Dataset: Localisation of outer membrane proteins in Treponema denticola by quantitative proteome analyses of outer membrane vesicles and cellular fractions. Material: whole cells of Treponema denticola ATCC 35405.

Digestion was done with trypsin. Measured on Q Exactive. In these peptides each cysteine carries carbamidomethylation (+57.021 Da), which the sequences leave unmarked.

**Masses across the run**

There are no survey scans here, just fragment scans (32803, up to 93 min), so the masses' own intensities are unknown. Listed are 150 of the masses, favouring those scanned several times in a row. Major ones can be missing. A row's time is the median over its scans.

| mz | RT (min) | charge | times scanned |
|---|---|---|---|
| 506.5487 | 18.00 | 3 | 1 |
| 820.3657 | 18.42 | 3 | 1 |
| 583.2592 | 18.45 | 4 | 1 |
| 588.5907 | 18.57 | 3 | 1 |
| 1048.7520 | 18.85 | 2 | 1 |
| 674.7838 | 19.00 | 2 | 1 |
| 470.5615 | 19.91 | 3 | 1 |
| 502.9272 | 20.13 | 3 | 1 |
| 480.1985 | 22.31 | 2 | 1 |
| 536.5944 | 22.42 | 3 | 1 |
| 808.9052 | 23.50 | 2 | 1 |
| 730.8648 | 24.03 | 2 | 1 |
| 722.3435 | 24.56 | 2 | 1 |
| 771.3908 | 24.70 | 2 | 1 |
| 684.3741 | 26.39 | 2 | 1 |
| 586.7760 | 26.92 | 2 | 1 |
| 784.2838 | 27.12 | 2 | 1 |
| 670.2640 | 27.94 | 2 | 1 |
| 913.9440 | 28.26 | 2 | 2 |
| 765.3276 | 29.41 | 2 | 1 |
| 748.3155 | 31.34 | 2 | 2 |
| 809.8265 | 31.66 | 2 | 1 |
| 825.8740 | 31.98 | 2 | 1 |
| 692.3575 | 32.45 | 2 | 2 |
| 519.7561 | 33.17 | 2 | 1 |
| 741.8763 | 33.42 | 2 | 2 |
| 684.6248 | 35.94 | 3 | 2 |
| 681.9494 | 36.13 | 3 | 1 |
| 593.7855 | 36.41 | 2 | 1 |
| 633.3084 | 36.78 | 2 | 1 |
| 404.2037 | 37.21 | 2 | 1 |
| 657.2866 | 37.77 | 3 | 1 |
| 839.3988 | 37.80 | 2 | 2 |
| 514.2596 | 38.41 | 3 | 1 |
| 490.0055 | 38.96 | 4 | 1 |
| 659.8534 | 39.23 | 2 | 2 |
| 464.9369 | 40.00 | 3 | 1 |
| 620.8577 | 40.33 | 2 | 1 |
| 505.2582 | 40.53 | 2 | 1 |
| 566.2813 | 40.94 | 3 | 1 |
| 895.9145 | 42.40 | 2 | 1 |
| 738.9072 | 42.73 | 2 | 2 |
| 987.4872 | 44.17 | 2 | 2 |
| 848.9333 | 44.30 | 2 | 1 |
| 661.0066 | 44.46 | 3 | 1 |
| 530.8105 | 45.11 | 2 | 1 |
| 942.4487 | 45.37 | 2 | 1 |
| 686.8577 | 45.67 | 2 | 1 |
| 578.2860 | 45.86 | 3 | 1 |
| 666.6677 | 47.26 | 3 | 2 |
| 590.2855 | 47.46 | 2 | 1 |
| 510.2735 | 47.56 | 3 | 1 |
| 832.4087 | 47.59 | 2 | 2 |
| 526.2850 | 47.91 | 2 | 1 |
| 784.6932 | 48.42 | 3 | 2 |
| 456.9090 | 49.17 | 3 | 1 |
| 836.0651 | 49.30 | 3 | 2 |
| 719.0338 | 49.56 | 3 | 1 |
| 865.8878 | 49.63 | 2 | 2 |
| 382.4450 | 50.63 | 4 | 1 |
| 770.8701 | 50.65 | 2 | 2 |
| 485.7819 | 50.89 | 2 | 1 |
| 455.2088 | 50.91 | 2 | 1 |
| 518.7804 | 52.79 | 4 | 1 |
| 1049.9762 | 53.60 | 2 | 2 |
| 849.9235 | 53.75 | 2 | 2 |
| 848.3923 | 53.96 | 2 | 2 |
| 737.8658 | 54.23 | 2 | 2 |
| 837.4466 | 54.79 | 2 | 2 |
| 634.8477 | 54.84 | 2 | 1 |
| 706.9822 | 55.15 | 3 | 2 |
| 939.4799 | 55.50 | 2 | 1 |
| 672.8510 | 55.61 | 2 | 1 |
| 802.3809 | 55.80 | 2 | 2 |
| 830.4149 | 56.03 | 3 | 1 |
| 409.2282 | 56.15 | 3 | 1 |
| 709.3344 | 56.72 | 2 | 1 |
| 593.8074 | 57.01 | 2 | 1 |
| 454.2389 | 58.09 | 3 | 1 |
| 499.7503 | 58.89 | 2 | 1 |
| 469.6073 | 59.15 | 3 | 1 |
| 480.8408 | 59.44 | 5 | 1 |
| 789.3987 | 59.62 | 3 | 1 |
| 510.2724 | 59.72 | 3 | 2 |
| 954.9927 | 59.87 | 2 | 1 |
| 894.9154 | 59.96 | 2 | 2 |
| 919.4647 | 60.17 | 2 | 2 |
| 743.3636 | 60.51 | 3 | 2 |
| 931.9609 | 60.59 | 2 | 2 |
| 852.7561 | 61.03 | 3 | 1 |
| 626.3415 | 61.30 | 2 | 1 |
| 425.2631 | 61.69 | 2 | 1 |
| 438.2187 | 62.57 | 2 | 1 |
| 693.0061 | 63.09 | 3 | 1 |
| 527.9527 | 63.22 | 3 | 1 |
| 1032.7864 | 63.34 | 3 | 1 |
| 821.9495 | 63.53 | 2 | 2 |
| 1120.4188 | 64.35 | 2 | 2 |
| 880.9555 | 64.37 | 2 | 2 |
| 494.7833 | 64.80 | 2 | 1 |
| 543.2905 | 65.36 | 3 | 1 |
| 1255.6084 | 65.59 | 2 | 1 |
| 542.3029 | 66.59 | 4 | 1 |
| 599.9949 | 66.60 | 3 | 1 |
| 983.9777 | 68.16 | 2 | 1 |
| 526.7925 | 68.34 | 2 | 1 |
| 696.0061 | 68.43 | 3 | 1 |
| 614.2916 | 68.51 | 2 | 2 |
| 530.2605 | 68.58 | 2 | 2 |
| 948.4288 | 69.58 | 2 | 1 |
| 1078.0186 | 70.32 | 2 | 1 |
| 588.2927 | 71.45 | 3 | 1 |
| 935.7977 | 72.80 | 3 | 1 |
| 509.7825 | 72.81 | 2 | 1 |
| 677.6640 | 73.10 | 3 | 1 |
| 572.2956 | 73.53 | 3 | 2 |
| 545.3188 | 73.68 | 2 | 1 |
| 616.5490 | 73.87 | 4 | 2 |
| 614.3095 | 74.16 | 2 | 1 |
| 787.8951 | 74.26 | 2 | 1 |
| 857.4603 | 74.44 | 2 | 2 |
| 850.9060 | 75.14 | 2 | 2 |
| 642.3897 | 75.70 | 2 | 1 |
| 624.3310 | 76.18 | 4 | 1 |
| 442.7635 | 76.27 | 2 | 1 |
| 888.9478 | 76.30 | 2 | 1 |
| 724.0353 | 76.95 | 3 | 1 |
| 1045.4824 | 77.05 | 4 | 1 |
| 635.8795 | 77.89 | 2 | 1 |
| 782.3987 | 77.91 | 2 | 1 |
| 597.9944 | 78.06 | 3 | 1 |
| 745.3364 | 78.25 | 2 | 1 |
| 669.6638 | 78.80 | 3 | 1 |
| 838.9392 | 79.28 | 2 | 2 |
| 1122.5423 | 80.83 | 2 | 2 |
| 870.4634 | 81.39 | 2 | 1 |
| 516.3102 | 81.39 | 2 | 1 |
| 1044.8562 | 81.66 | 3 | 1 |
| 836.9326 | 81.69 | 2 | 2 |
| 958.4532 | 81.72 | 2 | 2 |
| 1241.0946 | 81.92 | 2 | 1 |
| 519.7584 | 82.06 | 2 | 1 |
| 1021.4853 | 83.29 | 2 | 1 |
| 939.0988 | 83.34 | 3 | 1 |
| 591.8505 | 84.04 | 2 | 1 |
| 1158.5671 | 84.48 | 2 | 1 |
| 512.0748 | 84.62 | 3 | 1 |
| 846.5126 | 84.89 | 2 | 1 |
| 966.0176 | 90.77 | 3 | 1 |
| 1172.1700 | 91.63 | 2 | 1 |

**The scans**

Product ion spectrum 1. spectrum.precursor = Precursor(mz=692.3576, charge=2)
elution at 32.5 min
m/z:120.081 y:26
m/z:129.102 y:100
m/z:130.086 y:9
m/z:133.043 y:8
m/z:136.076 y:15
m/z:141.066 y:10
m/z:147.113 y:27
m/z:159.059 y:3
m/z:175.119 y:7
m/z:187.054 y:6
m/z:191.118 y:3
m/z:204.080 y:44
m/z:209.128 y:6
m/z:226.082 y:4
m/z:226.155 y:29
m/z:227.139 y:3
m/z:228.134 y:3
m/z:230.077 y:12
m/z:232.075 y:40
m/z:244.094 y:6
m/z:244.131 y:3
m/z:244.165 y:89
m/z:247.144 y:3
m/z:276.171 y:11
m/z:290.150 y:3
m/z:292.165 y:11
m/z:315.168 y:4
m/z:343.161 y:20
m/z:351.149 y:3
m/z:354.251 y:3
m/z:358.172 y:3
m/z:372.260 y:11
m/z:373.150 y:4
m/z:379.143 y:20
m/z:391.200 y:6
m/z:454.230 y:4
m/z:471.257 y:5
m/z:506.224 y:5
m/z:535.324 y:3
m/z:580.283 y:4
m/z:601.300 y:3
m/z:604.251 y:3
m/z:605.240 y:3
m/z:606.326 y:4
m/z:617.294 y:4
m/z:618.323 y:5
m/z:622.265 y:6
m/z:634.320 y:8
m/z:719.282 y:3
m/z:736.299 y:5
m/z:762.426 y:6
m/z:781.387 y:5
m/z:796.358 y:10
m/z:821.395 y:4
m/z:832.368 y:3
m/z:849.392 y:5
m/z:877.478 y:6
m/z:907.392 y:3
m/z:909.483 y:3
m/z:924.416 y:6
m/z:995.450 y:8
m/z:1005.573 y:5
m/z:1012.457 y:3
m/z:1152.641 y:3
Peak assignments:
m/z 129.102: y1-H2O
m/z 244.165: y2
m/z 204.080: a2
m/z 232.075: b2
m/z 226.155: y2-H2O
m/z 147.113: y1
m/z 120.081: F immonium
m/z 379.143: b3
m/z 343.161: internal DNL
m/z 136.076: Y immonium
m/z 230.077: internal DN
m/z 276.171: internal FK
m/z 372.260: y3
m/z 292.165: internal YK
m/z 130.086: y1-NH3
m/z 133.043: a1
m/z 622.265: b5
m/z 391.200: internal FKD
m/z 877.478: y7
m/z 849.392: b7
m/z 1005.573: y8
m/z 506.224: internal DNLY
m/z 471.257: internal KDNL
m/z 821.395: a7
m/z 535.324: y4
m/z 1152.641: y9
m/z 604.251: b5-H2O
m/z 228.134: internal NL
m/z 719.282: b6-NH3
m/z 605.240: b5-NH3
m/z 1012.457: b8
m/z 354.251: y3-H2O
m/z 244.131: internal KD
m/z 832.368: b7-NH3
m/z 227.139: y2-NH3
m/z 358.172: internal KDN
m/z 351.149: a3
First choice: CAFKDNLYKPK (prob. 0.99)
Source protein: Cytoplasmic filament protein A (cfpA, Q73PF7)
Probably co-isolated: ENFAQSEYNQR [z=2] - y1 175.119, b2 244.094, y4 580.283, y6 796.358, y7 924.416, y8 995.450

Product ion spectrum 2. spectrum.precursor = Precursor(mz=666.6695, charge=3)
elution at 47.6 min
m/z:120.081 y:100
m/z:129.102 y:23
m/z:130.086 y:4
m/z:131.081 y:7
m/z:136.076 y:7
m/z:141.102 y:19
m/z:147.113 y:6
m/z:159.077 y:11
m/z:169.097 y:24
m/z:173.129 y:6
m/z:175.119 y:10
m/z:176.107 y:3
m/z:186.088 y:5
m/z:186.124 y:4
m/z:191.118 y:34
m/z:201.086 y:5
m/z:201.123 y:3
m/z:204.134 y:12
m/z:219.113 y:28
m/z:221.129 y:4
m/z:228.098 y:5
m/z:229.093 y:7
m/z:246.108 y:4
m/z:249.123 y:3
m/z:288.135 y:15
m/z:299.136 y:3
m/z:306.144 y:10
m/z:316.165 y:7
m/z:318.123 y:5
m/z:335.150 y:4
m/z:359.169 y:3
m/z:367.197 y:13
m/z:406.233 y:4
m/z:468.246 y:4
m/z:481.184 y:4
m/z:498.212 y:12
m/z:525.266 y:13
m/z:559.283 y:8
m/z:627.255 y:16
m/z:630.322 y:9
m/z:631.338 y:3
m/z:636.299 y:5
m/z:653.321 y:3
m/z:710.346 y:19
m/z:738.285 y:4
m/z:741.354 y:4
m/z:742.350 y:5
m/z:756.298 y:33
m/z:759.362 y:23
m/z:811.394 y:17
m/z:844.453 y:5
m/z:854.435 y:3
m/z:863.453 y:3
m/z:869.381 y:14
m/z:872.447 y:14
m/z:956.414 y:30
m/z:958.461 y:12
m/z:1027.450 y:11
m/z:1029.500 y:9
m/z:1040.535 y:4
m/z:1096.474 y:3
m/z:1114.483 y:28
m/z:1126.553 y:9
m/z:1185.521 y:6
Peak assignments:
m/z 120.081: F immonium
m/z 169.097: internal PA
m/z 129.102: y1-H2O
m/z 759.362: b8
m/z 710.346: y7
m/z 141.102: internal PA-CO
m/z 811.394: y8
m/z 872.447: b9
m/z 367.197: y3
m/z 525.266: y5
m/z 958.461: y9
m/z 204.134: y2
m/z 159.077: internal TG
m/z 1126.553: y11
m/z 630.322: b7
m/z 1029.500: y10
m/z 559.283: b6
m/z 136.076: Y immonium
m/z 131.081: internal TG-CO
m/z 316.165: internal PAF
m/z 147.113: y1
m/z 844.453: a9
m/z 186.088: internal GQ
m/z 228.098: internal TGS-H2O
m/z 636.299: y6-NH3
m/z 201.086: internal AE
m/z 1040.535: b11
m/z 221.129: internal FT-CO
m/z 246.108: internal TGS
m/z 468.246: y4
m/z 186.124: y2-H2O
m/z 741.354: b8-H2O
m/z 130.086: y1-NH3
m/z 854.435: b9-H2O
m/z 249.123: internal FT
m/z 653.321: y6
First choice: KTGSGQAELPAFTGQGTYGK (prob. 0.99)
Source protein: TldD/PmbA family protein (TDE_1293, Q73N62)
Probably co-isolated: FASASIEEYCR [z=2] - y1 175.119, b2 219.113, b3 306.144, y2 335.150, y3 498.212, y4 627.255, y5 756.298, y6 869.381, y7 956.414, y8 1027.450, y9 1114.483, y10 1185.521

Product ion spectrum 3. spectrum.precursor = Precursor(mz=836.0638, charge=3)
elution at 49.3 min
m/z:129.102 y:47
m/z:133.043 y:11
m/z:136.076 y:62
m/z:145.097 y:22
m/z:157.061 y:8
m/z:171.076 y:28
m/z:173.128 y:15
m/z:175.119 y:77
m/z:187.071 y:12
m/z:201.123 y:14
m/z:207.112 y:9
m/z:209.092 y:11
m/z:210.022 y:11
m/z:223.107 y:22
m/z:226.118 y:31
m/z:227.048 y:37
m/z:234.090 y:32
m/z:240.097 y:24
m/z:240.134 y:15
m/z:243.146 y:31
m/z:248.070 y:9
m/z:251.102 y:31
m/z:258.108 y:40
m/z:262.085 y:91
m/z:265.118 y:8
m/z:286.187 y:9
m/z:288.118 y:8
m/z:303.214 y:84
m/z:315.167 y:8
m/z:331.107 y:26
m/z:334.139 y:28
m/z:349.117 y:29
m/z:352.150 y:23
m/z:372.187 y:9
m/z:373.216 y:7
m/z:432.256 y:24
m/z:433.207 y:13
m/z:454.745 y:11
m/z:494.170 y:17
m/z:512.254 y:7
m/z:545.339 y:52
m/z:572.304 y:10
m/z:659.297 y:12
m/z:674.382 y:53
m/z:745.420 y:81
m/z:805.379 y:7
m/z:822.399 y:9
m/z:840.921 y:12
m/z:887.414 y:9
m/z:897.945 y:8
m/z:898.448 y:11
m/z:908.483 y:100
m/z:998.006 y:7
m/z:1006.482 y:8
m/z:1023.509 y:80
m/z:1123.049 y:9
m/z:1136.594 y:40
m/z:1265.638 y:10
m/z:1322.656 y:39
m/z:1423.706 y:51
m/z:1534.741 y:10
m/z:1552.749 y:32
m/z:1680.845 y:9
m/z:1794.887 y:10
Peak assignments:
m/z 908.483: y7
m/z 262.085: b2
m/z 303.214: y2
m/z 745.420: y6
m/z 1023.509: y8
m/z 175.119: y1
m/z 136.076: Y immonium
m/z 674.382: y5
m/z 545.339: y4
m/z 1423.706: y12
m/z 1136.594: y9
m/z 1322.656: y11
m/z 1552.749: y13
m/z 234.090: a2
m/z 243.146: internal NK
m/z 251.102: internal SY
m/z 349.117: b3
m/z 334.139: internal SYT-H2O
m/z 331.107: b3-H2O
m/z 432.256: y3
m/z 352.150: internal SYT
m/z 223.107: internal SY-CO
m/z 494.170: b4-H2O
m/z 173.128: internal TV-CO
m/z 201.123: internal TV
m/z 187.071: internal GE
m/z 840.921: y14^2
m/z 133.043: C(cam) immonium
m/z 898.448: y15^2+i
m/z 454.745: y7^2
m/z 1265.638: y10
m/z 1534.741: y13-H2O
m/z 1794.887: y15
m/z 248.070: internal CS
m/z 1123.049: y19^2
m/z 286.187: y2-NH3
m/z 1680.845: y14
m/z 372.187: internal NKE
m/z 265.118: internal YT
m/z 897.945: y15^2
m/z 1006.482: y8-NH3
m/z 315.167: internal TVN
m/z 288.118: internal ETG
m/z 373.216: y6^2
m/z 998.006: y17^2
m/z 512.254: y8^2
First choice: TCSYTVNKETGELDYAEIEKR (prob. 0.99)
Source protein: Serine hydroxymethyltransferase (glyA, Q73JA7)

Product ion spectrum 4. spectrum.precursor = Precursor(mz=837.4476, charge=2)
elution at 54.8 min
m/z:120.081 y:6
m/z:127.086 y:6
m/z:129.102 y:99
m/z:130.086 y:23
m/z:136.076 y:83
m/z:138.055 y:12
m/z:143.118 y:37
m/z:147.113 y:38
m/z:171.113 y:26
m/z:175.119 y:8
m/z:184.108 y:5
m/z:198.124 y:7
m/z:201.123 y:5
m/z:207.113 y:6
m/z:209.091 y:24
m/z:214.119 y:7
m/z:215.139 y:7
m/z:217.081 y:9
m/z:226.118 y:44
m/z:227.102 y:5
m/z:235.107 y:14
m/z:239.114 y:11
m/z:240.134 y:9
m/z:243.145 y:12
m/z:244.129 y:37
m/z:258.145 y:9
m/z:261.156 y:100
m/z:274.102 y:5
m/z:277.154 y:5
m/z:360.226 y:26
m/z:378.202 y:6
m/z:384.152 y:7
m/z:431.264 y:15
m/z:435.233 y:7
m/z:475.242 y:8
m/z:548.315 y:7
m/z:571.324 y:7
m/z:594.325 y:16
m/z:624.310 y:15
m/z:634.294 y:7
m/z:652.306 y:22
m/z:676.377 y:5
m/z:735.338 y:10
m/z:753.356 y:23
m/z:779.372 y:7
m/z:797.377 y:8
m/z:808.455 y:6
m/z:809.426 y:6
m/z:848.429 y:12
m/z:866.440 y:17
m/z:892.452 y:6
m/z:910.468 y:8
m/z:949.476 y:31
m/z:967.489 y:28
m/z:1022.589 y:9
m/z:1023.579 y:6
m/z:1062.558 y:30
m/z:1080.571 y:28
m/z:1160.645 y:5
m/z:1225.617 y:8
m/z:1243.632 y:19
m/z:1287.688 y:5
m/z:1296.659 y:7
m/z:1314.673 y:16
Peak assignments:
m/z 261.156: y2
m/z 129.102: y1-H2O
m/z 136.076: Y immonium
m/z 147.113: y1
m/z 143.118: a2
m/z 244.129: y2-NH3
m/z 949.476: b10-H2O
m/z 1062.558: b11-H2O
m/z 967.489: b10
m/z 1080.571: b11
m/z 360.226: y3
m/z 171.113: b2
m/z 753.356: b8
m/z 130.086: y1-NH3
m/z 652.306: b7
m/z 1243.632: b12
m/z 866.440: b9
m/z 1314.673: b13
m/z 594.325: y5
m/z 624.310: a7
m/z 431.264: y4
m/z 235.107: internal YA
m/z 848.429: b9-H2O
m/z 243.145: y2-H2O
m/z 239.114: internal HT
m/z 735.338: b8-H2O
m/z 258.145: b3
m/z 240.134: b3-H2O
m/z 1022.589: y9
m/z 217.081: internal SE
m/z 475.242: b10-H2O^2
m/z 1225.617: b12-H2O
m/z 1296.659: b13-H2O
m/z 215.139: internal TL
m/z 634.294: b7-H2O
m/z 214.119: internal VN
m/z 571.324: y10-H2O^2
m/z 808.455: y7
m/z 378.202: internal TIY
m/z 207.113: internal YA-CO
m/z 274.102: internal SEG
m/z 277.154: internal IY
m/z 201.123: internal LS
First choice: GLSEGAHTLTIYAVNK (prob. 0.99)
Source protein: BNR domain protein (TDE_2709, Q73J67)

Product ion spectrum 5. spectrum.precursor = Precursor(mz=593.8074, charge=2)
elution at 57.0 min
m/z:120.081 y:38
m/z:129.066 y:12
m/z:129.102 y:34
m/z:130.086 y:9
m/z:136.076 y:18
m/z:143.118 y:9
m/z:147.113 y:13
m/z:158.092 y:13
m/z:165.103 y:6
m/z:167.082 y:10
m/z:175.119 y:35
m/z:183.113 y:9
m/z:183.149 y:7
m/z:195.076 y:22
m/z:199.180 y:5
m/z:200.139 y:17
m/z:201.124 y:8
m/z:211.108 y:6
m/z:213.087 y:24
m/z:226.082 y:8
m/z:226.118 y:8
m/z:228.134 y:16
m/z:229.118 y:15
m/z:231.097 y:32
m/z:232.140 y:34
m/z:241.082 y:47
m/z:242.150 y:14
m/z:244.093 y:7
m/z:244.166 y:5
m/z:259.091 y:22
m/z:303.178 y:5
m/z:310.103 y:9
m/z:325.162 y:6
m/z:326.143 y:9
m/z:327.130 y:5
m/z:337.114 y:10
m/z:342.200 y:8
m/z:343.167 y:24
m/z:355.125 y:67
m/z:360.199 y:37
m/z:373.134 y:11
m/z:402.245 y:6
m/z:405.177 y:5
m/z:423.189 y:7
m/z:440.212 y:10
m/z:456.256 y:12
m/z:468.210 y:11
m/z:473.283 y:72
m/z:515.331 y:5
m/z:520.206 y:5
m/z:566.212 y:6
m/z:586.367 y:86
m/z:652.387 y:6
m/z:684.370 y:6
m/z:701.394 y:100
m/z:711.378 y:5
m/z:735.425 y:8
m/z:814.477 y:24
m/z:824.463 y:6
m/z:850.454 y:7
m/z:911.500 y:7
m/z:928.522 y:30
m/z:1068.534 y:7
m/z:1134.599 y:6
Peak assignments:
m/z 701.394: y6
m/z 586.367: y5
m/z 473.283: y4
m/z 355.125: b3-H2O
m/z 241.082: b2-H2O
m/z 360.199: y3
m/z 175.119: y1
m/z 232.140: y2
m/z 231.097: a2
m/z 928.522: y8
m/z 814.477: y7
m/z 259.091: b2
m/z 200.139: internal NL-CO
m/z 228.134: internal NL
m/z 229.118: internal LD
m/z 242.150: internal LQ
m/z 158.092: y1-NH3
m/z 456.256: y4-NH3
m/z 468.210: b4-H2O
m/z 373.134: b3
m/z 226.082: internal EN-H2O
m/z 201.124: internal LD-CO
m/z 342.200: internal LDI
m/z 244.093: internal EN
m/z 911.500: y8-NH3
m/z 684.370: y6-NH3
First choice: EENLDILQGR (prob. 0.99)
Source protein: Asparagine--tRNA ligase (asnS, Q73P19)

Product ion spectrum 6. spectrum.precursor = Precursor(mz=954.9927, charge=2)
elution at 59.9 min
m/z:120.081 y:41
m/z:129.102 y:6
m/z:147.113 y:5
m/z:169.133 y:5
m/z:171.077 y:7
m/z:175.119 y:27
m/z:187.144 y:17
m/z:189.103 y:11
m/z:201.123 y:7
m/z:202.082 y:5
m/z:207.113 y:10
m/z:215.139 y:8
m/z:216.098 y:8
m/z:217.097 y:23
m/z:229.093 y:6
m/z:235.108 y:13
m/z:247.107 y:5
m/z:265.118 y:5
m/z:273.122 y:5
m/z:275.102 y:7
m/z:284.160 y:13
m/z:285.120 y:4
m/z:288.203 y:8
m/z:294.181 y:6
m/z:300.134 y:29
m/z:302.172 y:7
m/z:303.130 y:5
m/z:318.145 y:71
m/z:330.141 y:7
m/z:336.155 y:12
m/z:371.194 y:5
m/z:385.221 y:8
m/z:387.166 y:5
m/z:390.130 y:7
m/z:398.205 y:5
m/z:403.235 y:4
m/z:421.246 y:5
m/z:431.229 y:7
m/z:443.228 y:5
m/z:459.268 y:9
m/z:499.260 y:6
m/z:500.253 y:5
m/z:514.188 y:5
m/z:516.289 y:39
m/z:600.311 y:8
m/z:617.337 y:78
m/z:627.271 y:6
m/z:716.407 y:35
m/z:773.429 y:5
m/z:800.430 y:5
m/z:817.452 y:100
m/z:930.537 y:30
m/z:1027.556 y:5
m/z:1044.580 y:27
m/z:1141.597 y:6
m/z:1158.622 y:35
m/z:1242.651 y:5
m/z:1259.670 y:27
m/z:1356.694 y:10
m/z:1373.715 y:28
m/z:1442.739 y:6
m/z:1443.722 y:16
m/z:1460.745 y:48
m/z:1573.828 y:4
Peak assignments:
m/z 817.452: y8
m/z 617.337: y6
m/z 318.145: b3-H2O
m/z 1460.745: y14
m/z 120.081: F immonium
m/z 516.289: y5
m/z 716.407: y7
m/z 1158.622: y11
m/z 930.537: y9
m/z 1373.715: y13
m/z 1044.580: y10
m/z 1259.670: y12
m/z 175.119: y1
m/z 217.097: b2-H2O
m/z 187.144: internal TL-CO
m/z 1443.722: y14-NH3
m/z 235.108: b2
m/z 284.160: internal STL-H2O
m/z 336.155: b3
m/z 1356.694: y13-NH3
m/z 207.113: a2
m/z 459.268: y4
m/z 216.098: internal NT
m/z 385.221: y3-NH3
m/z 288.203: y2
m/z 600.311: y6-NH3
m/z 215.139: internal TL
m/z 330.141: internal NTN
m/z 201.123: internal LS
m/z 302.172: internal STL
m/z 431.229: b4-H2O
m/z 1141.597: y11-NH3
m/z 1442.739: y14-H2O
m/z 229.093: internal NN
m/z 499.260: y5-NH3
m/z 1027.556: y10-NH3
m/z 202.082: internal SN
m/z 303.130: internal SNT
m/z 443.228: internal TNNI
m/z 1242.651: y12-NH3
m/z 800.430: y8-NH3
m/z 1573.828: y15
m/z 285.120: internal SNT-H2O
First choice: FSTLSNTNNITVTGGNLR (prob. 0.99)
Source protein: Uncharacterized protein (TDE_2708, Q73J68)

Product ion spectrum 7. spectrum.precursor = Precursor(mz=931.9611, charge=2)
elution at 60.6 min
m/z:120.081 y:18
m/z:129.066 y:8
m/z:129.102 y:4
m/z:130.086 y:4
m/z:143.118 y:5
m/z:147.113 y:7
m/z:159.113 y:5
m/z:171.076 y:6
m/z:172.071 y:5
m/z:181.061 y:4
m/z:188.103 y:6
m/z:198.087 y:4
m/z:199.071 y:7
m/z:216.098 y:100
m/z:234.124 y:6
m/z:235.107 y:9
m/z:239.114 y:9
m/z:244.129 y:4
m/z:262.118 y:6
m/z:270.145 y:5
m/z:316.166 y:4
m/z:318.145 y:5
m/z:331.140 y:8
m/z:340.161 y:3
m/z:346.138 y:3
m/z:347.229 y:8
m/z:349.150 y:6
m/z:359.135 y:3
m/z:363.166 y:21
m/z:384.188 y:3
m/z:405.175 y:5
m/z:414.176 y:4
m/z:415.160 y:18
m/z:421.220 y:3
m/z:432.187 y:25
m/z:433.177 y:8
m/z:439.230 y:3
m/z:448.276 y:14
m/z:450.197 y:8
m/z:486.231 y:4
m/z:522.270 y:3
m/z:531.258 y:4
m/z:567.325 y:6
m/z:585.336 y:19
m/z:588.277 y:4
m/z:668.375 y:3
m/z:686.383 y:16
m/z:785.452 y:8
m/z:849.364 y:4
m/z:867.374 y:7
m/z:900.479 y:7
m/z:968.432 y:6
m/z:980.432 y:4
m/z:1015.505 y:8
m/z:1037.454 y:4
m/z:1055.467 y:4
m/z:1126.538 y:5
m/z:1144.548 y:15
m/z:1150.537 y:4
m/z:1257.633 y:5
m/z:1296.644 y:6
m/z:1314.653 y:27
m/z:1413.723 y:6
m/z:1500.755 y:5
Peak assignments:
m/z 216.098: b2
m/z 1314.653: y12
m/z 432.187: b4-H2O
m/z 363.166: b3
m/z 585.336: y5
m/z 120.081: F immonium
m/z 686.383: y6
m/z 1144.548: y10
m/z 448.276: y4
m/z 239.114: internal TH
m/z 235.107: internal FS
m/z 785.452: y7
m/z 331.140: internal NFS-H2O
m/z 450.197: b4
m/z 1015.505: y9
m/z 347.229: y3
m/z 147.113: y1
m/z 900.479: y8
m/z 199.071: b2-NH3
m/z 1413.723: y13
m/z 1296.644: y12-H2O
m/z 349.150: internal NFS
m/z 262.118: internal NF
m/z 188.103: a2
m/z 567.325: y5-H2O
m/z 234.124: internal NF-CO
m/z 1500.755: y14
m/z 1126.538: y10-H2O
m/z 1257.633: y11
m/z 198.087: b2-H2O
m/z 244.129: internal SVG
m/z 130.086: y1-NH3
m/z 129.102: y1-H2O
m/z 531.258: b5-H2O
m/z 588.277: b6-H2O
m/z 439.230: internal VTHT
m/z 346.138: b3-NH3
m/z 340.161: internal THT
m/z 668.375: y6-H2O
First choice: TNFSVGIEDDVTHTSIK (prob. 0.99)
Source protein: Pyruvate ferredoxin/flavodoxin oxidoreductase family protein (TDE_0665, Q73PY0)

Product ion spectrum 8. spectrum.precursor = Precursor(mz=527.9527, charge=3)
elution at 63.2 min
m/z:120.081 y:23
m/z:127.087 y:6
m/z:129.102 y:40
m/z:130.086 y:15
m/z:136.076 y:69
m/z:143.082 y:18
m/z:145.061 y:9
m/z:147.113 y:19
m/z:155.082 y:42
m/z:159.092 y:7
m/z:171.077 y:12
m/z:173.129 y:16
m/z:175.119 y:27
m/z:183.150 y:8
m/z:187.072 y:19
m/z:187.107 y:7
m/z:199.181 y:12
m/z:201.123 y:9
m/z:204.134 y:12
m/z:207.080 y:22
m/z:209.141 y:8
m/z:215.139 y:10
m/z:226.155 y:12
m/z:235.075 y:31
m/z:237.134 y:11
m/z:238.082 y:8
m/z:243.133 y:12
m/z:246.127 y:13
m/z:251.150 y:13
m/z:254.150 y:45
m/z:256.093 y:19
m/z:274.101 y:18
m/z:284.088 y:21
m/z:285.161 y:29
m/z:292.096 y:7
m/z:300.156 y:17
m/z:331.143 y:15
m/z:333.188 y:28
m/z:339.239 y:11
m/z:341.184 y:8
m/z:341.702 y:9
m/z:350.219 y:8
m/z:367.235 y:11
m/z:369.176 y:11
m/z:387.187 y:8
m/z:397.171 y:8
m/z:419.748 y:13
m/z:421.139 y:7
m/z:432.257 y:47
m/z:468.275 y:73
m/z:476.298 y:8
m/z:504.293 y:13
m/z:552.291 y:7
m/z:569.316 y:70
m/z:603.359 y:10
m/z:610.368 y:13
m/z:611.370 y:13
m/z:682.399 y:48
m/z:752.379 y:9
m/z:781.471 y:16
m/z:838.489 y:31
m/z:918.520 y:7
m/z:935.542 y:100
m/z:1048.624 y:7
Peak assignments:
m/z 935.542: y9
m/z 468.275: y9^2
m/z 569.316: y5
m/z 682.399: y6
m/z 432.257: y4
m/z 254.150: internal PGV
m/z 155.082: internal PG
m/z 235.075: b2
m/z 838.489: y8
m/z 285.161: y5^2
m/z 333.188: y3
m/z 175.119: y1
m/z 207.080: a2
m/z 256.093: internal SGE-H2O
m/z 187.072: internal GE
m/z 274.101: internal SGE
m/z 300.156: internal GEL
m/z 781.471: y7
m/z 504.293: internal PGVLH
m/z 251.150: internal LH
m/z 419.748: y8^2
m/z 243.133: internal EL
m/z 171.077: b2-CH4SO
m/z 367.235: internal LPGV
m/z 237.134: internal HV
m/z 215.139: internal EL-CO
m/z 603.359: internal PGVLHV
m/z 341.702: y6^2
m/z 145.061: internal SG
m/z 209.141: internal HV-CO
m/z 387.187: internal SGEL
m/z 350.219: internal VLH
m/z 421.139: b4
m/z 1048.624: y10
m/z 918.520: y9-NH3
m/z 292.096: b3
m/z 187.107: internal VS
m/z 552.291: y5-NH3
m/z 127.087: internal PG-CO
First choice: M[Oxidation]SGELLPGVLHVSAR (prob. 0.99)
Source protein: Pyruvate-ferredoxin oxidoreductase (TDE_2198, Q73KL9)

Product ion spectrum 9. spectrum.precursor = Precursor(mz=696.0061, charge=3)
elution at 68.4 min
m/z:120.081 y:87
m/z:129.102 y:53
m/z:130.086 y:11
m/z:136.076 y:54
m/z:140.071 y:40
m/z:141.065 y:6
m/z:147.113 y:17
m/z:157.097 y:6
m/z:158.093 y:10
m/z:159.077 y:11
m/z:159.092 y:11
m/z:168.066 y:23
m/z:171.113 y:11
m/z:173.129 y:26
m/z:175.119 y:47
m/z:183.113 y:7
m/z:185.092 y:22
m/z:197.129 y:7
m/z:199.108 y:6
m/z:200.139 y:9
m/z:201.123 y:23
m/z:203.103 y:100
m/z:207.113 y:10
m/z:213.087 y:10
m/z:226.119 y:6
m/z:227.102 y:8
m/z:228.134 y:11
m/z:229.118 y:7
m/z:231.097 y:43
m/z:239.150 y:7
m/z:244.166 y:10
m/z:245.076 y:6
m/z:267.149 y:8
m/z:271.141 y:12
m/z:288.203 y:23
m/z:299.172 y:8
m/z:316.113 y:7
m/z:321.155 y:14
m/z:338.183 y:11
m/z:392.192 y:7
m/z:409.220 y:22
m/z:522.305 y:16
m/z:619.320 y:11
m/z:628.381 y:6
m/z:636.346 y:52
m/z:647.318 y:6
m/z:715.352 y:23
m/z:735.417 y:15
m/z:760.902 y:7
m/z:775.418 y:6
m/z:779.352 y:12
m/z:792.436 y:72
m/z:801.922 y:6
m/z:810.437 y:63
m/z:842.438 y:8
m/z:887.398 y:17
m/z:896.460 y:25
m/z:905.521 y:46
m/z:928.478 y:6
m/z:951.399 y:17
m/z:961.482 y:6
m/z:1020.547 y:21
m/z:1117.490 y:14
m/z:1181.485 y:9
Peak assignments:
m/z 203.103: a2
m/z 120.081: F immonium
m/z 792.436: y7
m/z 810.437: y14-CH4SO^2
m/z 136.076: Y immonium
m/z 129.102: internal GV-CO
m/z 636.346: y5
m/z 175.119: y1
m/z 905.521: y8
m/z 231.097: b2
m/z 201.123: internal DL-CO
m/z 409.220: y3
m/z 1020.547: y9
m/z 522.305: y4
m/z 735.417: y6
m/z 321.155: y2-NH3
m/z 1117.490: b10-CH4SO
m/z 271.141: internal GVN
m/z 338.183: y2
m/z 228.134: internal NL
m/z 171.113: internal LG
m/z 619.320: y5-NH3
m/z 158.093: y1-NH3
m/z 213.087: b2-H2O
m/z 200.139: internal NL-CO
m/z 1181.485: b10
m/z 842.438: y14^2
m/z 299.172: internal NLA
m/z 229.118: internal DL
m/z 392.192: y3-NH3
m/z 775.418: y7-NH3
m/z 157.097: internal GV
First choice: TEGDVRM[Oxidation]NFDLGVNLAYR (prob. 0.99)
Source protein: Major outer sheath protein (TDE_0405, F7IWF6)

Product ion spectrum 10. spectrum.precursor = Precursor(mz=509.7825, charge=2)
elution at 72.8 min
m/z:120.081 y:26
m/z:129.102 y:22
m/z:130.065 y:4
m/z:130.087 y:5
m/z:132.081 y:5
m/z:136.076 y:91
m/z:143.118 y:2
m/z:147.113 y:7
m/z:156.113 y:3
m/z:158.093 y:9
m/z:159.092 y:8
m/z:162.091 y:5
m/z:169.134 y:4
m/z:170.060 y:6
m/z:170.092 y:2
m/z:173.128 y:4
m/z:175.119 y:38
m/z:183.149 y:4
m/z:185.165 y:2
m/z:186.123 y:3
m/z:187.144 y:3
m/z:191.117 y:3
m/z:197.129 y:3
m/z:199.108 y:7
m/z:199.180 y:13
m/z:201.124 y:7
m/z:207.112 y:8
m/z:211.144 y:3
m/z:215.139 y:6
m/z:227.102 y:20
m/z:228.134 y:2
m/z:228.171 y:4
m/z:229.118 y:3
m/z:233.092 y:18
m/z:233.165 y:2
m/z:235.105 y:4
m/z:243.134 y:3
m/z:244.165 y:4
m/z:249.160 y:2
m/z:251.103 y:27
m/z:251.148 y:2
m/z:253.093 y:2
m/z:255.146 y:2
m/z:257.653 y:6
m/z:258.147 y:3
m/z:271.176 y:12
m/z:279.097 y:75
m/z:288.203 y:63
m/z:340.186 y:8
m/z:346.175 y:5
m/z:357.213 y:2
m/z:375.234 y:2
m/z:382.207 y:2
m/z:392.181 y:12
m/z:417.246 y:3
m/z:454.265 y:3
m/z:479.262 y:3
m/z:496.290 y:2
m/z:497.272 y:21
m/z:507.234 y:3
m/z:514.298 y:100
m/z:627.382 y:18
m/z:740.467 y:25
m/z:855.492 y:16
Peak assignments:
m/z 514.298: y4
m/z 136.076: Y immonium
m/z 279.097: b2
m/z 288.203: y2
m/z 175.119: y1
m/z 251.103: a2
m/z 740.467: y6
m/z 497.272: y4-NH3
m/z 227.102: internal PE
m/z 627.382: y5
m/z 855.492: y7
m/z 392.181: b3
m/z 271.176: y2-NH3
m/z 158.093: y1-NH3
m/z 340.186: internal IPE
m/z 201.124: internal DL-CO
m/z 199.108: internal PE-CO
m/z 257.653: y4^2
m/z 215.139: internal EL-CO
m/z 183.149: internal IP-CO
m/z 417.246: y3
m/z 229.118: internal DL
m/z 211.144: internal IP
m/z 243.134: internal EL
m/z 496.290: y4-H2O
First choice: YDLIPELR (prob. 0.99)
Source protein: Conserved domain protein (TDE_0121, Q73RG7)

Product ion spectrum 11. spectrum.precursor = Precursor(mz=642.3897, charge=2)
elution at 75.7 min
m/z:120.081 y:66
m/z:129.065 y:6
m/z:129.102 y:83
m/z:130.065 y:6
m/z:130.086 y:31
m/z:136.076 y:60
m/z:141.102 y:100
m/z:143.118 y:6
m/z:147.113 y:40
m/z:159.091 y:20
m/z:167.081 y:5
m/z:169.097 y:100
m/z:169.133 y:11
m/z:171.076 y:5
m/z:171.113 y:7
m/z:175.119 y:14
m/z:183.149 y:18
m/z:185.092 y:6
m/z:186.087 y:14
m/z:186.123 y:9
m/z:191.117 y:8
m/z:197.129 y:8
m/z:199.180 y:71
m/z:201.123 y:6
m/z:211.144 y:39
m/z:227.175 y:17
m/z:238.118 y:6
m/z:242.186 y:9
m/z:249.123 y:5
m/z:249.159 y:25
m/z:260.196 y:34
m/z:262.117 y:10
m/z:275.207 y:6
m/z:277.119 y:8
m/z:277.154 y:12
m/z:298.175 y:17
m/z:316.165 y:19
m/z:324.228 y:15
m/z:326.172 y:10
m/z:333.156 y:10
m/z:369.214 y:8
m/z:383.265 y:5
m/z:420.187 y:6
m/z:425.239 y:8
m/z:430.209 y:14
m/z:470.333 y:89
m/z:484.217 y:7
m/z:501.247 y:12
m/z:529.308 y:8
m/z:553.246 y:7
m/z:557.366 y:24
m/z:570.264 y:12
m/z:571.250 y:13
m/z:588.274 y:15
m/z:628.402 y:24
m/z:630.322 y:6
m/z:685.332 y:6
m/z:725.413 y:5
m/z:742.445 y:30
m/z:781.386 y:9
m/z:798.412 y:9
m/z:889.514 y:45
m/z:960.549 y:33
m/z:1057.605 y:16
Peak assignments:
m/z 169.097: internal PA
m/z 141.102: internal PA-CO
m/z 470.333: y4
m/z 129.102: y1-H2O
m/z 199.180: a2
m/z 120.081: F immonium
m/z 889.514: y8
m/z 147.113: y1
m/z 211.144: internal LP
m/z 260.196: y2
m/z 960.549: y9
m/z 130.086: y1-NH3
m/z 742.445: y7
m/z 557.366: y5
m/z 628.402: y6
m/z 316.165: internal PAF
m/z 183.149: internal LP-CO
m/z 298.175: internal SPL
m/z 227.175: b2
m/z 1057.605: y10
m/z 324.228: b3
m/z 588.274: internal PAFNAS
m/z 430.209: internal PAFN
m/z 186.087: internal NA
m/z 501.247: internal PAFNA
m/z 262.117: internal FN
m/z 333.156: internal AFN
m/z 242.186: y2-H2O
m/z 529.308: y10^2
m/z 369.214: internal ASPL
m/z 420.187: internal FNAS
m/z 185.092: internal SP
m/z 725.413: y7-NH3
m/z 167.081: internal SP-H2O
First choice: ILPAFNASPLIK (prob. 0.99)
Source protein: AMP-binding enzyme family protein (TDE_2186, Q73KN1)

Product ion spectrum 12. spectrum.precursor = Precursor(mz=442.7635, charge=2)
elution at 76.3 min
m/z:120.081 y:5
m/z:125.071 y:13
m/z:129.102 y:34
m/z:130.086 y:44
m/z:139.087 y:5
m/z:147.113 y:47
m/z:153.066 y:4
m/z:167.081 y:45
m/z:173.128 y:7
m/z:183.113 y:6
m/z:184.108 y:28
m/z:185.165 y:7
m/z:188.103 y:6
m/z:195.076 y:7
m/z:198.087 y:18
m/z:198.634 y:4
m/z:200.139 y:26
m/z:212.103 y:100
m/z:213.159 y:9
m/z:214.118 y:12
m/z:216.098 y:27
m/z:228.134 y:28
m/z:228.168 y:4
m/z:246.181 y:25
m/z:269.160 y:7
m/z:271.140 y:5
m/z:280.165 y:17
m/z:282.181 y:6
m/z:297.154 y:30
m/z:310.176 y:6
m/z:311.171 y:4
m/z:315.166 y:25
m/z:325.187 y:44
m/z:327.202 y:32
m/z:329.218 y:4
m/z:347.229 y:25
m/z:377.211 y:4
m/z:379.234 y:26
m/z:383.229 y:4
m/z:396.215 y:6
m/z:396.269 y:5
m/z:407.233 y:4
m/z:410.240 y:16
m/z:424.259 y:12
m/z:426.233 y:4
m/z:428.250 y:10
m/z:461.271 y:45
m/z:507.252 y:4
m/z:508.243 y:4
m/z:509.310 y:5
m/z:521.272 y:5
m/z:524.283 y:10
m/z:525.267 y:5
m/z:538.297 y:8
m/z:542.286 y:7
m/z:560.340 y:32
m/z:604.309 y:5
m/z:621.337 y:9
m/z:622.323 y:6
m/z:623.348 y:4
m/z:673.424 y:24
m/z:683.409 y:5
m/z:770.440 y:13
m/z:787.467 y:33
Peak assignments:
m/z 212.103: b2
m/z 147.113: y1
m/z 461.271: y4
m/z 130.086: y1-NH3
m/z 325.187: b3
m/z 129.102: y1-H2O
m/z 787.467: y7
m/z 560.340: y5
m/z 327.202: internal NLV
m/z 297.154: internal VNT-H2O
m/z 228.134: internal NL
m/z 184.108: a2
m/z 216.098: internal NT
m/z 200.139: internal NL-CO
m/z 315.166: internal VNT
m/z 347.229: y3
m/z 246.181: y2
m/z 673.424: y6
m/z 198.087: internal NT-H2O
m/z 770.440: y7-NH3
m/z 214.118: internal VN
m/z 424.259: b4
m/z 428.250: internal LVNT
m/z 621.337: b6-H2O
m/z 213.159: internal LV
m/z 538.297: b5
m/z 195.076: b2-NH3
m/z 185.165: internal LV-CO
m/z 622.323: b6-NH3
m/z 188.103: internal NT-CO
m/z 521.272: b5-NH3
m/z 407.233: b4-NH3
m/z 329.218: y3-H2O
First choice: PNLVNTVK (prob. 0.99)
Source protein: LemA family protein (TDE_0955, Q73P44)

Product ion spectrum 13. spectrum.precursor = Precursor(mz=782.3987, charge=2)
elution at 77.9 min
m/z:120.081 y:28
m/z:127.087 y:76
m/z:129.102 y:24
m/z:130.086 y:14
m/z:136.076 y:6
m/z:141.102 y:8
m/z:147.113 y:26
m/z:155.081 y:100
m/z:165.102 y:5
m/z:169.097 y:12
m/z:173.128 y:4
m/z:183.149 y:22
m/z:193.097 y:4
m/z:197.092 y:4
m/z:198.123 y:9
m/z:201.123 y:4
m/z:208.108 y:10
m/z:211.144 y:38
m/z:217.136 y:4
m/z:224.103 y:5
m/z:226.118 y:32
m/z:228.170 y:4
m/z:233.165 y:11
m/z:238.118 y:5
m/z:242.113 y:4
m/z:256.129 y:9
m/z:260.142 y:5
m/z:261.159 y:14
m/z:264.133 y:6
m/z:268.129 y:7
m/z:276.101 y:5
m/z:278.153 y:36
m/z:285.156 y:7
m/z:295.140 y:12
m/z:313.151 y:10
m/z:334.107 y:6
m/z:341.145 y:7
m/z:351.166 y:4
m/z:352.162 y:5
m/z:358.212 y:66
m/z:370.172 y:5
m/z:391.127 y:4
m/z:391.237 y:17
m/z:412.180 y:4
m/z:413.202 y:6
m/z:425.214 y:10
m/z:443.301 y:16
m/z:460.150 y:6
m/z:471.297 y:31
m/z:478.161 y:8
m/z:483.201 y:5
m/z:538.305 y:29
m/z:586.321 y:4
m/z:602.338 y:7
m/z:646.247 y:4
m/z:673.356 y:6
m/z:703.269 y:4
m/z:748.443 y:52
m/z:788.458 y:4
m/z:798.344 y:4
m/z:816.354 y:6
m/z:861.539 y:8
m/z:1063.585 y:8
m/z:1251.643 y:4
Peak assignments:
m/z 155.081: b2
m/z 127.087: a2
m/z 358.212: internal PIF
m/z 748.443: y6
m/z 211.144: internal IP
m/z 278.153: y2
m/z 226.118: b3
m/z 471.297: internal IPIF
m/z 538.305: y4
m/z 120.081: F immonium
m/z 147.113: y1
m/z 129.102: y1-H2O
m/z 183.149: internal IP-CO
m/z 391.237: y3
m/z 261.159: internal IF
m/z 130.086: y1-NH3
m/z 169.097: internal PA
m/z 295.140: b4-H2O
m/z 233.165: internal IF-CO
m/z 208.108: b3-H2O
m/z 313.151: b4
m/z 198.123: a3
m/z 256.129: internal PAS
m/z 141.102: internal PA-CO
m/z 1063.585: y9
m/z 285.156: a4
m/z 602.338: internal PIFIM
m/z 413.202: internal SDIP
m/z 334.107: internal MSD
m/z 816.354: b9
m/z 260.142: y2-H2O
m/z 352.162: b5-H2O
m/z 238.118: internal PAS-H2O
m/z 483.201: b6-H2O
m/z 276.101: internal SGM
m/z 370.172: b5
m/z 391.127: internal GMSD
m/z 798.344: b9-H2O
m/z 1251.643: y11
m/z 703.269: b8
First choice: GPASGMSDIPIFIMK (prob. 0.99)
Source protein: Lipoprotein (TDE_2188, Q73KM9)

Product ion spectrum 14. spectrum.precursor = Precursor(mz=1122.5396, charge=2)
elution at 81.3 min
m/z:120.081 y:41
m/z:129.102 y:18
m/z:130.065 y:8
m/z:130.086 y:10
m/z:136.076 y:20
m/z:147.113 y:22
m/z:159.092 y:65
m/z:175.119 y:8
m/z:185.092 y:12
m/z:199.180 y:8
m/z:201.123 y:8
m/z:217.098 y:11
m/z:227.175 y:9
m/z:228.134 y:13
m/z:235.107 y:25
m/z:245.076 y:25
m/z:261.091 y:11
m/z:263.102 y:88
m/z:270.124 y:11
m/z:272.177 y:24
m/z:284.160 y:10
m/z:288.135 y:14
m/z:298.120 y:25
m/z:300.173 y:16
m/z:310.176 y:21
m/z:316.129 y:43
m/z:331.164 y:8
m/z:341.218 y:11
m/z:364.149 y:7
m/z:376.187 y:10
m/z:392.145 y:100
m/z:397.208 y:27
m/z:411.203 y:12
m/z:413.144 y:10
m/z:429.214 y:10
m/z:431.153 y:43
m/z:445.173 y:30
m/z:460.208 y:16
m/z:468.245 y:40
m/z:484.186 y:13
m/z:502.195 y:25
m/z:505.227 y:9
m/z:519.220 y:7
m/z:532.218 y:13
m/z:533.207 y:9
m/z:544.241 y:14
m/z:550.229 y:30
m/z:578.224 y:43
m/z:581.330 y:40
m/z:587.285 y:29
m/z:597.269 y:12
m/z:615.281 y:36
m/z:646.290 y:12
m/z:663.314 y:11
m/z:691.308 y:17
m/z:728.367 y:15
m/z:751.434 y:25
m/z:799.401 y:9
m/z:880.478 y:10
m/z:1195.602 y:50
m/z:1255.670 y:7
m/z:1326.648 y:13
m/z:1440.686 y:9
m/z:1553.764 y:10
Peak assignments:
m/z 392.145: b3
m/z 263.102: b2
m/z 159.092: W immonium
m/z 1195.602: y11
m/z 316.129: internal EW
m/z 431.153: internal DEW
m/z 578.224: b4
m/z 120.081: F immonium
m/z 581.330: y5
m/z 468.245: y4
m/z 615.281: internal PSMEGI
m/z 550.229: a4
m/z 445.173: internal PSME
m/z 397.208: y3
m/z 298.120: internal EW-H2O
m/z 245.076: internal DE
m/z 235.107: a2
m/z 751.434: y7
m/z 502.195: internal PSMEG
m/z 272.177: internal WI-CO
m/z 147.113: y1
m/z 310.176: y2
m/z 136.076: Y immonium
m/z 129.102: y1-H2O
m/z 691.308: b5
m/z 300.173: internal WI
m/z 544.241: internal DEWI
m/z 288.135: internal EW-CO
m/z 228.134: internal LN
m/z 1326.648: y12
m/z 411.203: internal EWI-H2O
m/z 185.092: internal PS
m/z 341.218: internal ILN
m/z 663.314: a5
m/z 261.091: internal ME
m/z 880.478: y8
m/z 429.214: internal EWI
m/z 130.086: y1-NH3
m/z 1553.764: y14
m/z 413.144: internal DEW-H2O
m/z 1440.686: y13
m/z 227.175: internal IL
m/z 199.180: internal IL-CO
m/z 364.149: a3
First choice: FDEWILNMPSMEGIIASYK (prob. 0.99)
Source protein: Conserved domain protein (TDE_2566, Q73JZ9)

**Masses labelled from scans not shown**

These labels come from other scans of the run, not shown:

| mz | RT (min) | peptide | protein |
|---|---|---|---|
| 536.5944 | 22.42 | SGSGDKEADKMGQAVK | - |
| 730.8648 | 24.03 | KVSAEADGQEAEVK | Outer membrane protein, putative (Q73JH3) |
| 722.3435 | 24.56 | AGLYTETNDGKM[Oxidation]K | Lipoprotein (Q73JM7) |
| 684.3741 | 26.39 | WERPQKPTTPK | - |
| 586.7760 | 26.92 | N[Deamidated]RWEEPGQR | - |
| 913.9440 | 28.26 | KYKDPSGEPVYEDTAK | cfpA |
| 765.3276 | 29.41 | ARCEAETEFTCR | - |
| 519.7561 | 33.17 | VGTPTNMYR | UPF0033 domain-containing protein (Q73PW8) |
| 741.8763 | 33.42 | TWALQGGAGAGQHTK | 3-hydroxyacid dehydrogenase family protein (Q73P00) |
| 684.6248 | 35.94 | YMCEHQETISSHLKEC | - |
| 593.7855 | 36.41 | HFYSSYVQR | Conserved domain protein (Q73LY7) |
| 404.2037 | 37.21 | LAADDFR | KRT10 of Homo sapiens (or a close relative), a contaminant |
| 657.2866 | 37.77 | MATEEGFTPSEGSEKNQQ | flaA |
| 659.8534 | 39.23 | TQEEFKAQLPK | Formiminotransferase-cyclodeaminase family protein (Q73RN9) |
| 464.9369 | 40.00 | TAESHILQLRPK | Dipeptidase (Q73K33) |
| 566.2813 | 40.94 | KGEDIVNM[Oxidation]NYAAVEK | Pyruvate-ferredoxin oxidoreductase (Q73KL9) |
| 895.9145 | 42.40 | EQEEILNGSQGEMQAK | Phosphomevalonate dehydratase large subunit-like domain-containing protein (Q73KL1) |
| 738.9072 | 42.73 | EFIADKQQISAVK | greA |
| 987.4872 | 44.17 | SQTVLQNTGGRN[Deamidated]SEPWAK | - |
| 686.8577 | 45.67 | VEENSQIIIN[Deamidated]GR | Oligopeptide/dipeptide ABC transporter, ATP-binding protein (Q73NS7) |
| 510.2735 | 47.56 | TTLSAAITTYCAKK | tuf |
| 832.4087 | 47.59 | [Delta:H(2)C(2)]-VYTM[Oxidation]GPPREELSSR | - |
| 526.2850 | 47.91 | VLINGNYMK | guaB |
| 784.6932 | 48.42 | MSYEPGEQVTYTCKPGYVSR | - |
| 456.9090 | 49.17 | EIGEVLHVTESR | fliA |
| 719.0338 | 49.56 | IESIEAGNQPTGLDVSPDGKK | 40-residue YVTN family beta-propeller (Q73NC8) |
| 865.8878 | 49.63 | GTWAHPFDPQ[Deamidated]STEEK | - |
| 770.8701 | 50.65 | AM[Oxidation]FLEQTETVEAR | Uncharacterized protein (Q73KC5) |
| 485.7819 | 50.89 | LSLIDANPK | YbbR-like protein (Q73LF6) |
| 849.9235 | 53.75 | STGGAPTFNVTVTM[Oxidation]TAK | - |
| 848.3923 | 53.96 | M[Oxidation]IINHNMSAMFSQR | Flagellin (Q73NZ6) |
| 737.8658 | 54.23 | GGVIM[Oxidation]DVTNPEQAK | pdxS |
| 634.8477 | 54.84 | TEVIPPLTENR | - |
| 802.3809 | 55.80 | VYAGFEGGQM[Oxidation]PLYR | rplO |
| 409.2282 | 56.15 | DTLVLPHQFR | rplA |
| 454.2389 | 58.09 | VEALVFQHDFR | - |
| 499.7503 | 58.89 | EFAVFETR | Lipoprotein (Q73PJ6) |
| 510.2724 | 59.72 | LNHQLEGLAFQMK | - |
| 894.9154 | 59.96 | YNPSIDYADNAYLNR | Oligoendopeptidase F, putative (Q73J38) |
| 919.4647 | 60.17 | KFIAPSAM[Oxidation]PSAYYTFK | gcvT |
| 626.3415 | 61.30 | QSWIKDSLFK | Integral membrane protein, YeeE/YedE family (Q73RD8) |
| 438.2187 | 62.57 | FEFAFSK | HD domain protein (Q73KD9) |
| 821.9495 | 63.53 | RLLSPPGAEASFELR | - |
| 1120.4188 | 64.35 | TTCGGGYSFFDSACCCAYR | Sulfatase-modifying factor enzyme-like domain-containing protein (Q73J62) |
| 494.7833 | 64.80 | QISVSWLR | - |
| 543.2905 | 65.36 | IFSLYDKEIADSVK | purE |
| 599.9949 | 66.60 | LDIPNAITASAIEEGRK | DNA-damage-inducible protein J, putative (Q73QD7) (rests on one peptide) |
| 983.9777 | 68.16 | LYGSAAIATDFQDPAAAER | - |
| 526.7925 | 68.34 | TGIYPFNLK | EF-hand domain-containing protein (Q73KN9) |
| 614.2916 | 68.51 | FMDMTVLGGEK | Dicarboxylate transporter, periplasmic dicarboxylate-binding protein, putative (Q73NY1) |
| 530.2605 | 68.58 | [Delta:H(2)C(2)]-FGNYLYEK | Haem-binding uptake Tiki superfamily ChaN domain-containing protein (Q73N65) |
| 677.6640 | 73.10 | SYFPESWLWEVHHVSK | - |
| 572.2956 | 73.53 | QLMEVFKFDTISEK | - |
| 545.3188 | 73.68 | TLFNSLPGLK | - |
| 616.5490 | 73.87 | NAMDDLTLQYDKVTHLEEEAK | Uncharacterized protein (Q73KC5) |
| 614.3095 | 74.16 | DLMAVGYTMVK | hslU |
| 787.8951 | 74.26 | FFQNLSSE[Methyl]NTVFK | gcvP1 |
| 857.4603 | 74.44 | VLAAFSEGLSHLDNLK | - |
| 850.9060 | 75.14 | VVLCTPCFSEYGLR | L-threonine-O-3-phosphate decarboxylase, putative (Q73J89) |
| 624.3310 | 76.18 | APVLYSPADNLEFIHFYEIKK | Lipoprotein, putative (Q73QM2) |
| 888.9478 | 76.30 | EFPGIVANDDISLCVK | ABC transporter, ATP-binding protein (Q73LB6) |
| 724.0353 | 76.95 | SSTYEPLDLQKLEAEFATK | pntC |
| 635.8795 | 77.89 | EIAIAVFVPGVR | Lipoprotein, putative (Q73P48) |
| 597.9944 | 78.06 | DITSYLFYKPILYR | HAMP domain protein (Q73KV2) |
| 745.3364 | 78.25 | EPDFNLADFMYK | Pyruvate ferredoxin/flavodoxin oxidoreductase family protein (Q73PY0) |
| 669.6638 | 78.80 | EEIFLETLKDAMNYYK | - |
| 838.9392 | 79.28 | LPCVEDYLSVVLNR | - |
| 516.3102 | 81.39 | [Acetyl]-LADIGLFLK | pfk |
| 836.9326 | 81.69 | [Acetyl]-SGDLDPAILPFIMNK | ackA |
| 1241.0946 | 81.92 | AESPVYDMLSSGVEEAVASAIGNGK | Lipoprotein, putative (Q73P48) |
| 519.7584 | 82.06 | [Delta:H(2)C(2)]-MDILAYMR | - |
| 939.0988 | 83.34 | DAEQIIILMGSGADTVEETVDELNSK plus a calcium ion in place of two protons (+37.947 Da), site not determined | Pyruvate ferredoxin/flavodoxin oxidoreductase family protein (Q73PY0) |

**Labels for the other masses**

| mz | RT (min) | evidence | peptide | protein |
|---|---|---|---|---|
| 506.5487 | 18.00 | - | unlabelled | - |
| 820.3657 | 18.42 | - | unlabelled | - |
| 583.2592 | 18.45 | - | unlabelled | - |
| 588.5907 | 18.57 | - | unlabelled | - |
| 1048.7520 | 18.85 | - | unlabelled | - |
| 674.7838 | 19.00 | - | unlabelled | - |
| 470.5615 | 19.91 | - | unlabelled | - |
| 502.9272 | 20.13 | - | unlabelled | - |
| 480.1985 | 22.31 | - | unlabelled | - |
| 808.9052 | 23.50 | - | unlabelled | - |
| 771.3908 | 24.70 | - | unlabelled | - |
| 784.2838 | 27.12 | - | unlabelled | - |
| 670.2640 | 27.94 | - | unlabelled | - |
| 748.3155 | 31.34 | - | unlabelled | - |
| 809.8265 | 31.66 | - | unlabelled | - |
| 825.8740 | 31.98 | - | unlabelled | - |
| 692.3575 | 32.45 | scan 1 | CAFKDNLYKPK | cfpA |
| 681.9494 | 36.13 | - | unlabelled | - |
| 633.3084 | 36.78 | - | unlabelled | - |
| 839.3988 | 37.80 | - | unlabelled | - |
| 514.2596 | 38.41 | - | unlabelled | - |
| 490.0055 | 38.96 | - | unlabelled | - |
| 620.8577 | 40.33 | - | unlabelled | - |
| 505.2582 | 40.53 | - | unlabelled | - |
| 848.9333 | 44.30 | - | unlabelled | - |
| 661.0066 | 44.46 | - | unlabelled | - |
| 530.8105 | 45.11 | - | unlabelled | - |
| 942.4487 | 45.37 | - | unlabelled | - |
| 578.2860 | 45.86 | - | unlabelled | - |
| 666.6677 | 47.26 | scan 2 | KTGSGQAELPAFTGQGTYGK | TldD/PmbA family protein (Q73N62) |
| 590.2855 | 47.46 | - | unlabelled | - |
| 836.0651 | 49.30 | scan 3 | TCSYTVNKETGELDYAEIEKR | glyA |
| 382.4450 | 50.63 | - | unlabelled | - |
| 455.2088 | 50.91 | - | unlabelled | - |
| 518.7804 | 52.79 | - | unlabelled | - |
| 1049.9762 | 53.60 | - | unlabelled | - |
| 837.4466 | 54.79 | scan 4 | GLSEGAHTLTIYAVNK | BNR domain protein (Q73J67) |
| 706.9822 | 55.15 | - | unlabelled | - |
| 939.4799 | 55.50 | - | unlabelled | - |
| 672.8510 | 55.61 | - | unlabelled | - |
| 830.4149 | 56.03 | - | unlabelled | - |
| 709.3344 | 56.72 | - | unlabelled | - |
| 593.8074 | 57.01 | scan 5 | EENLDILQGR | asnS |
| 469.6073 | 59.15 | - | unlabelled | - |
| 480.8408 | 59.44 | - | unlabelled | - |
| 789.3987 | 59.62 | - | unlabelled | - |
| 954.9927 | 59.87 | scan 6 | FSTLSNTNNITVTGGNLR | Uncharacterized protein (Q73J68) |
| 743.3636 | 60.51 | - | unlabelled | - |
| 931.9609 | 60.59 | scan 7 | TNFSVGIEDDVTHTSIK | Pyruvate ferredoxin/flavodoxin oxidoreductase family protein (Q73PY0) |
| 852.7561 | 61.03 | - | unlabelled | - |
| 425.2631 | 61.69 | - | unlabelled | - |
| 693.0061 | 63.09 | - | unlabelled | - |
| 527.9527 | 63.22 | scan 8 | M[Oxidation]SGELLPGVLHVSAR | Pyruvate-ferredoxin oxidoreductase (Q73KL9) |
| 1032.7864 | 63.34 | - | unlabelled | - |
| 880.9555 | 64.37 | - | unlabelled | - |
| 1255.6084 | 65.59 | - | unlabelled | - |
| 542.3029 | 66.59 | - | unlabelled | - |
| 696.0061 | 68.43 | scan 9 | TEGDVRM[Oxidation]NFDLGVNLAYR | Major outer sheath protein (F7IWF6) |
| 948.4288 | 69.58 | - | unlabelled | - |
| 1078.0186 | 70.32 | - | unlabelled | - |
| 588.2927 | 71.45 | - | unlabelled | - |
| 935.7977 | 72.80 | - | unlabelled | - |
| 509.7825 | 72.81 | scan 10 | YDLIPELR | Conserved domain protein (Q73RG7) |
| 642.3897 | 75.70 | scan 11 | ILPAFNASPLIK | AMP-binding enzyme family protein (Q73KN1) |
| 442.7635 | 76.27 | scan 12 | PNLVNTVK | LemA family protein (Q73P44) |
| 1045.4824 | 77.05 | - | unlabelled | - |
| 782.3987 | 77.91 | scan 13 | GPASGMSDIPIFIMK | Lipoprotein (Q73KM9) |
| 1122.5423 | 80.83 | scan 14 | FDEWILNMPSMEGIIASYK | Conserved domain protein (Q73JZ9) |
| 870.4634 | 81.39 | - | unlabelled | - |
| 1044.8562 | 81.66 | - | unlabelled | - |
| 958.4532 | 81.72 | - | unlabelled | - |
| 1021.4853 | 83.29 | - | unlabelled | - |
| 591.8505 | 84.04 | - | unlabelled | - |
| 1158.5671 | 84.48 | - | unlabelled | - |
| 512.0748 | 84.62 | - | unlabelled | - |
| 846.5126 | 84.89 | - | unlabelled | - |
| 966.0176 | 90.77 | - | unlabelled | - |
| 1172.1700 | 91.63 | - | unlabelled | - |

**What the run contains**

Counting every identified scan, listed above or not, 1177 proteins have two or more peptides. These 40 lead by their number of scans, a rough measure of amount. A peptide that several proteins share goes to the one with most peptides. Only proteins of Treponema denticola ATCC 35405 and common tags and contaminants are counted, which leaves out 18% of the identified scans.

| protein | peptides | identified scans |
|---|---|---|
| Cytoplasmic filament protein A (cfpA, Q73PF7) | 87 | 224 |
| Major outer sheath protein (TDE_0405, F7IWF6) | 61 | 172 |
| Pyruvate ferredoxin/flavodoxin oxidoreductase family protein (TDE_0665, Q73PY0) | 83 | 168 |
| Flagellar filament outer layer protein (flaA, Q73M00) | 32 | 104 |
| Peptide ABC transporter, peptide-binding protein OppA (oppA, Q73NT1) | 53 | 103 |
| Oligopeptide/dipeptide ABC transporter, periplasmic peptide-binding protein, putative (TDE_0985, Q73P15) | 53 | 101 |
| Pyruvate, phosphate dikinase (TDE_0844, Q73PF5) | 58 | 96 |
| Elongation factor Tu (tuf, Q73PN3) | 39 | 96 |
| Glycine reductase complex selenoprotein GrdB2 (grdB-2, Q73KU8) | 43 | 85 |
| Lipoprotein, putative (TDE_1072, Q73NT0) | 48 | 71 |
| Pyruvate, phosphate dikinase (ppdK, Q73MK7) | 48 | 70 |
| 8-amino-7-oxononanoate synthase (TDE_2194, Q73KM3) | 34 | 70 |
| Chaperonin GroEL (groEL, Q73NH7) | 46 | 69 |
| Outer membrane hemin-binding protein A (TDE_2056, Q73L10) | 33 | 69 |
| Serine hydroxymethyltransferase (glyA, Q73JA7) | 34 | 68 |
| Probable glycine dehydrogenase (decarboxylating) subunit 2 (gcvPB, P62031) | 37 | 67 |
| Alpha-2-macroglobulin family protein (TDE_2137, Q73KT0) | 57 | 66 |
| Protease complex-associated polypeptide (prcA, F7ITJ4) | 34 | 65 |
| Uncharacterized protein (TDE_2708, Q73J68) | 53 | 63 |
| Lipoprotein (TDE_0186, Q73RA5) | 35 | 62 |
| peptidylprolyl isomerase (TDE_1658, Q73M52) | 36 | 60 |
| Tyrosine phenol-lyase (tpl, Q73NN4) | 26 | 59 |
| Oligopeptide/dipeptide ABC transporter, peptide-binding protein (TDE_1273, Q73N82) | 33 | 58 |
| Tryptophanase (tnaA, Q73R41) | 37 | 56 |
| Glycine reductase complex protein GrdC (grdC, Q73R51) | 31 | 55 |
| Glycine cleavage system P protein, subunit 1 (gcvP1, Q73M84) | 29 | 55 |
| Flagellin (TDE_1004, Q73NZ6) | 19 | 55 |
| Ornithine carbamoyltransferase, catabolic (arcB, Q73P70) | 23 | 54 |
| DNA-directed RNA polymerase subunit beta' (rpoC, Q73JJ8) | 46 | 53 |
| DNA-directed RNA polymerase subunit beta (rpoB, Q73JJ7) | 42 | 53 |
| Flagellin (TDE_1475, Q73MN3) | 13 | 53 |
| Transcription elongation factor GreA (greA, Q73J81) | 42 | 52 |
| Urocanate hydratase (hutU, Q73JG9) | 35 | 52 |
| Chaperone protein DnaK (dnaK, Q73Q16) | 34 | 52 |
| Membrane lipoprotein TmpC, putative (TDE_1950, Q73LB5) | 24 | 51 |
| ABC transporter, periplasmic substrate-binding protein (TDE_0386, Q73QQ7) | 31 | 50 |
| OmpA family protein (TDE_2028, Q73L37) | 42 | 49 |
| Ankyrin repeat protein (TDE_2693, Q73J83) | 37 | 48 |
| methylaspartate ammonia-lyase (TDE_2235, Q73KI3) | 28 | 48 |
| Formate--tetrahydrofolate ligase (fhs, Q73RR6) | 33 | 47 |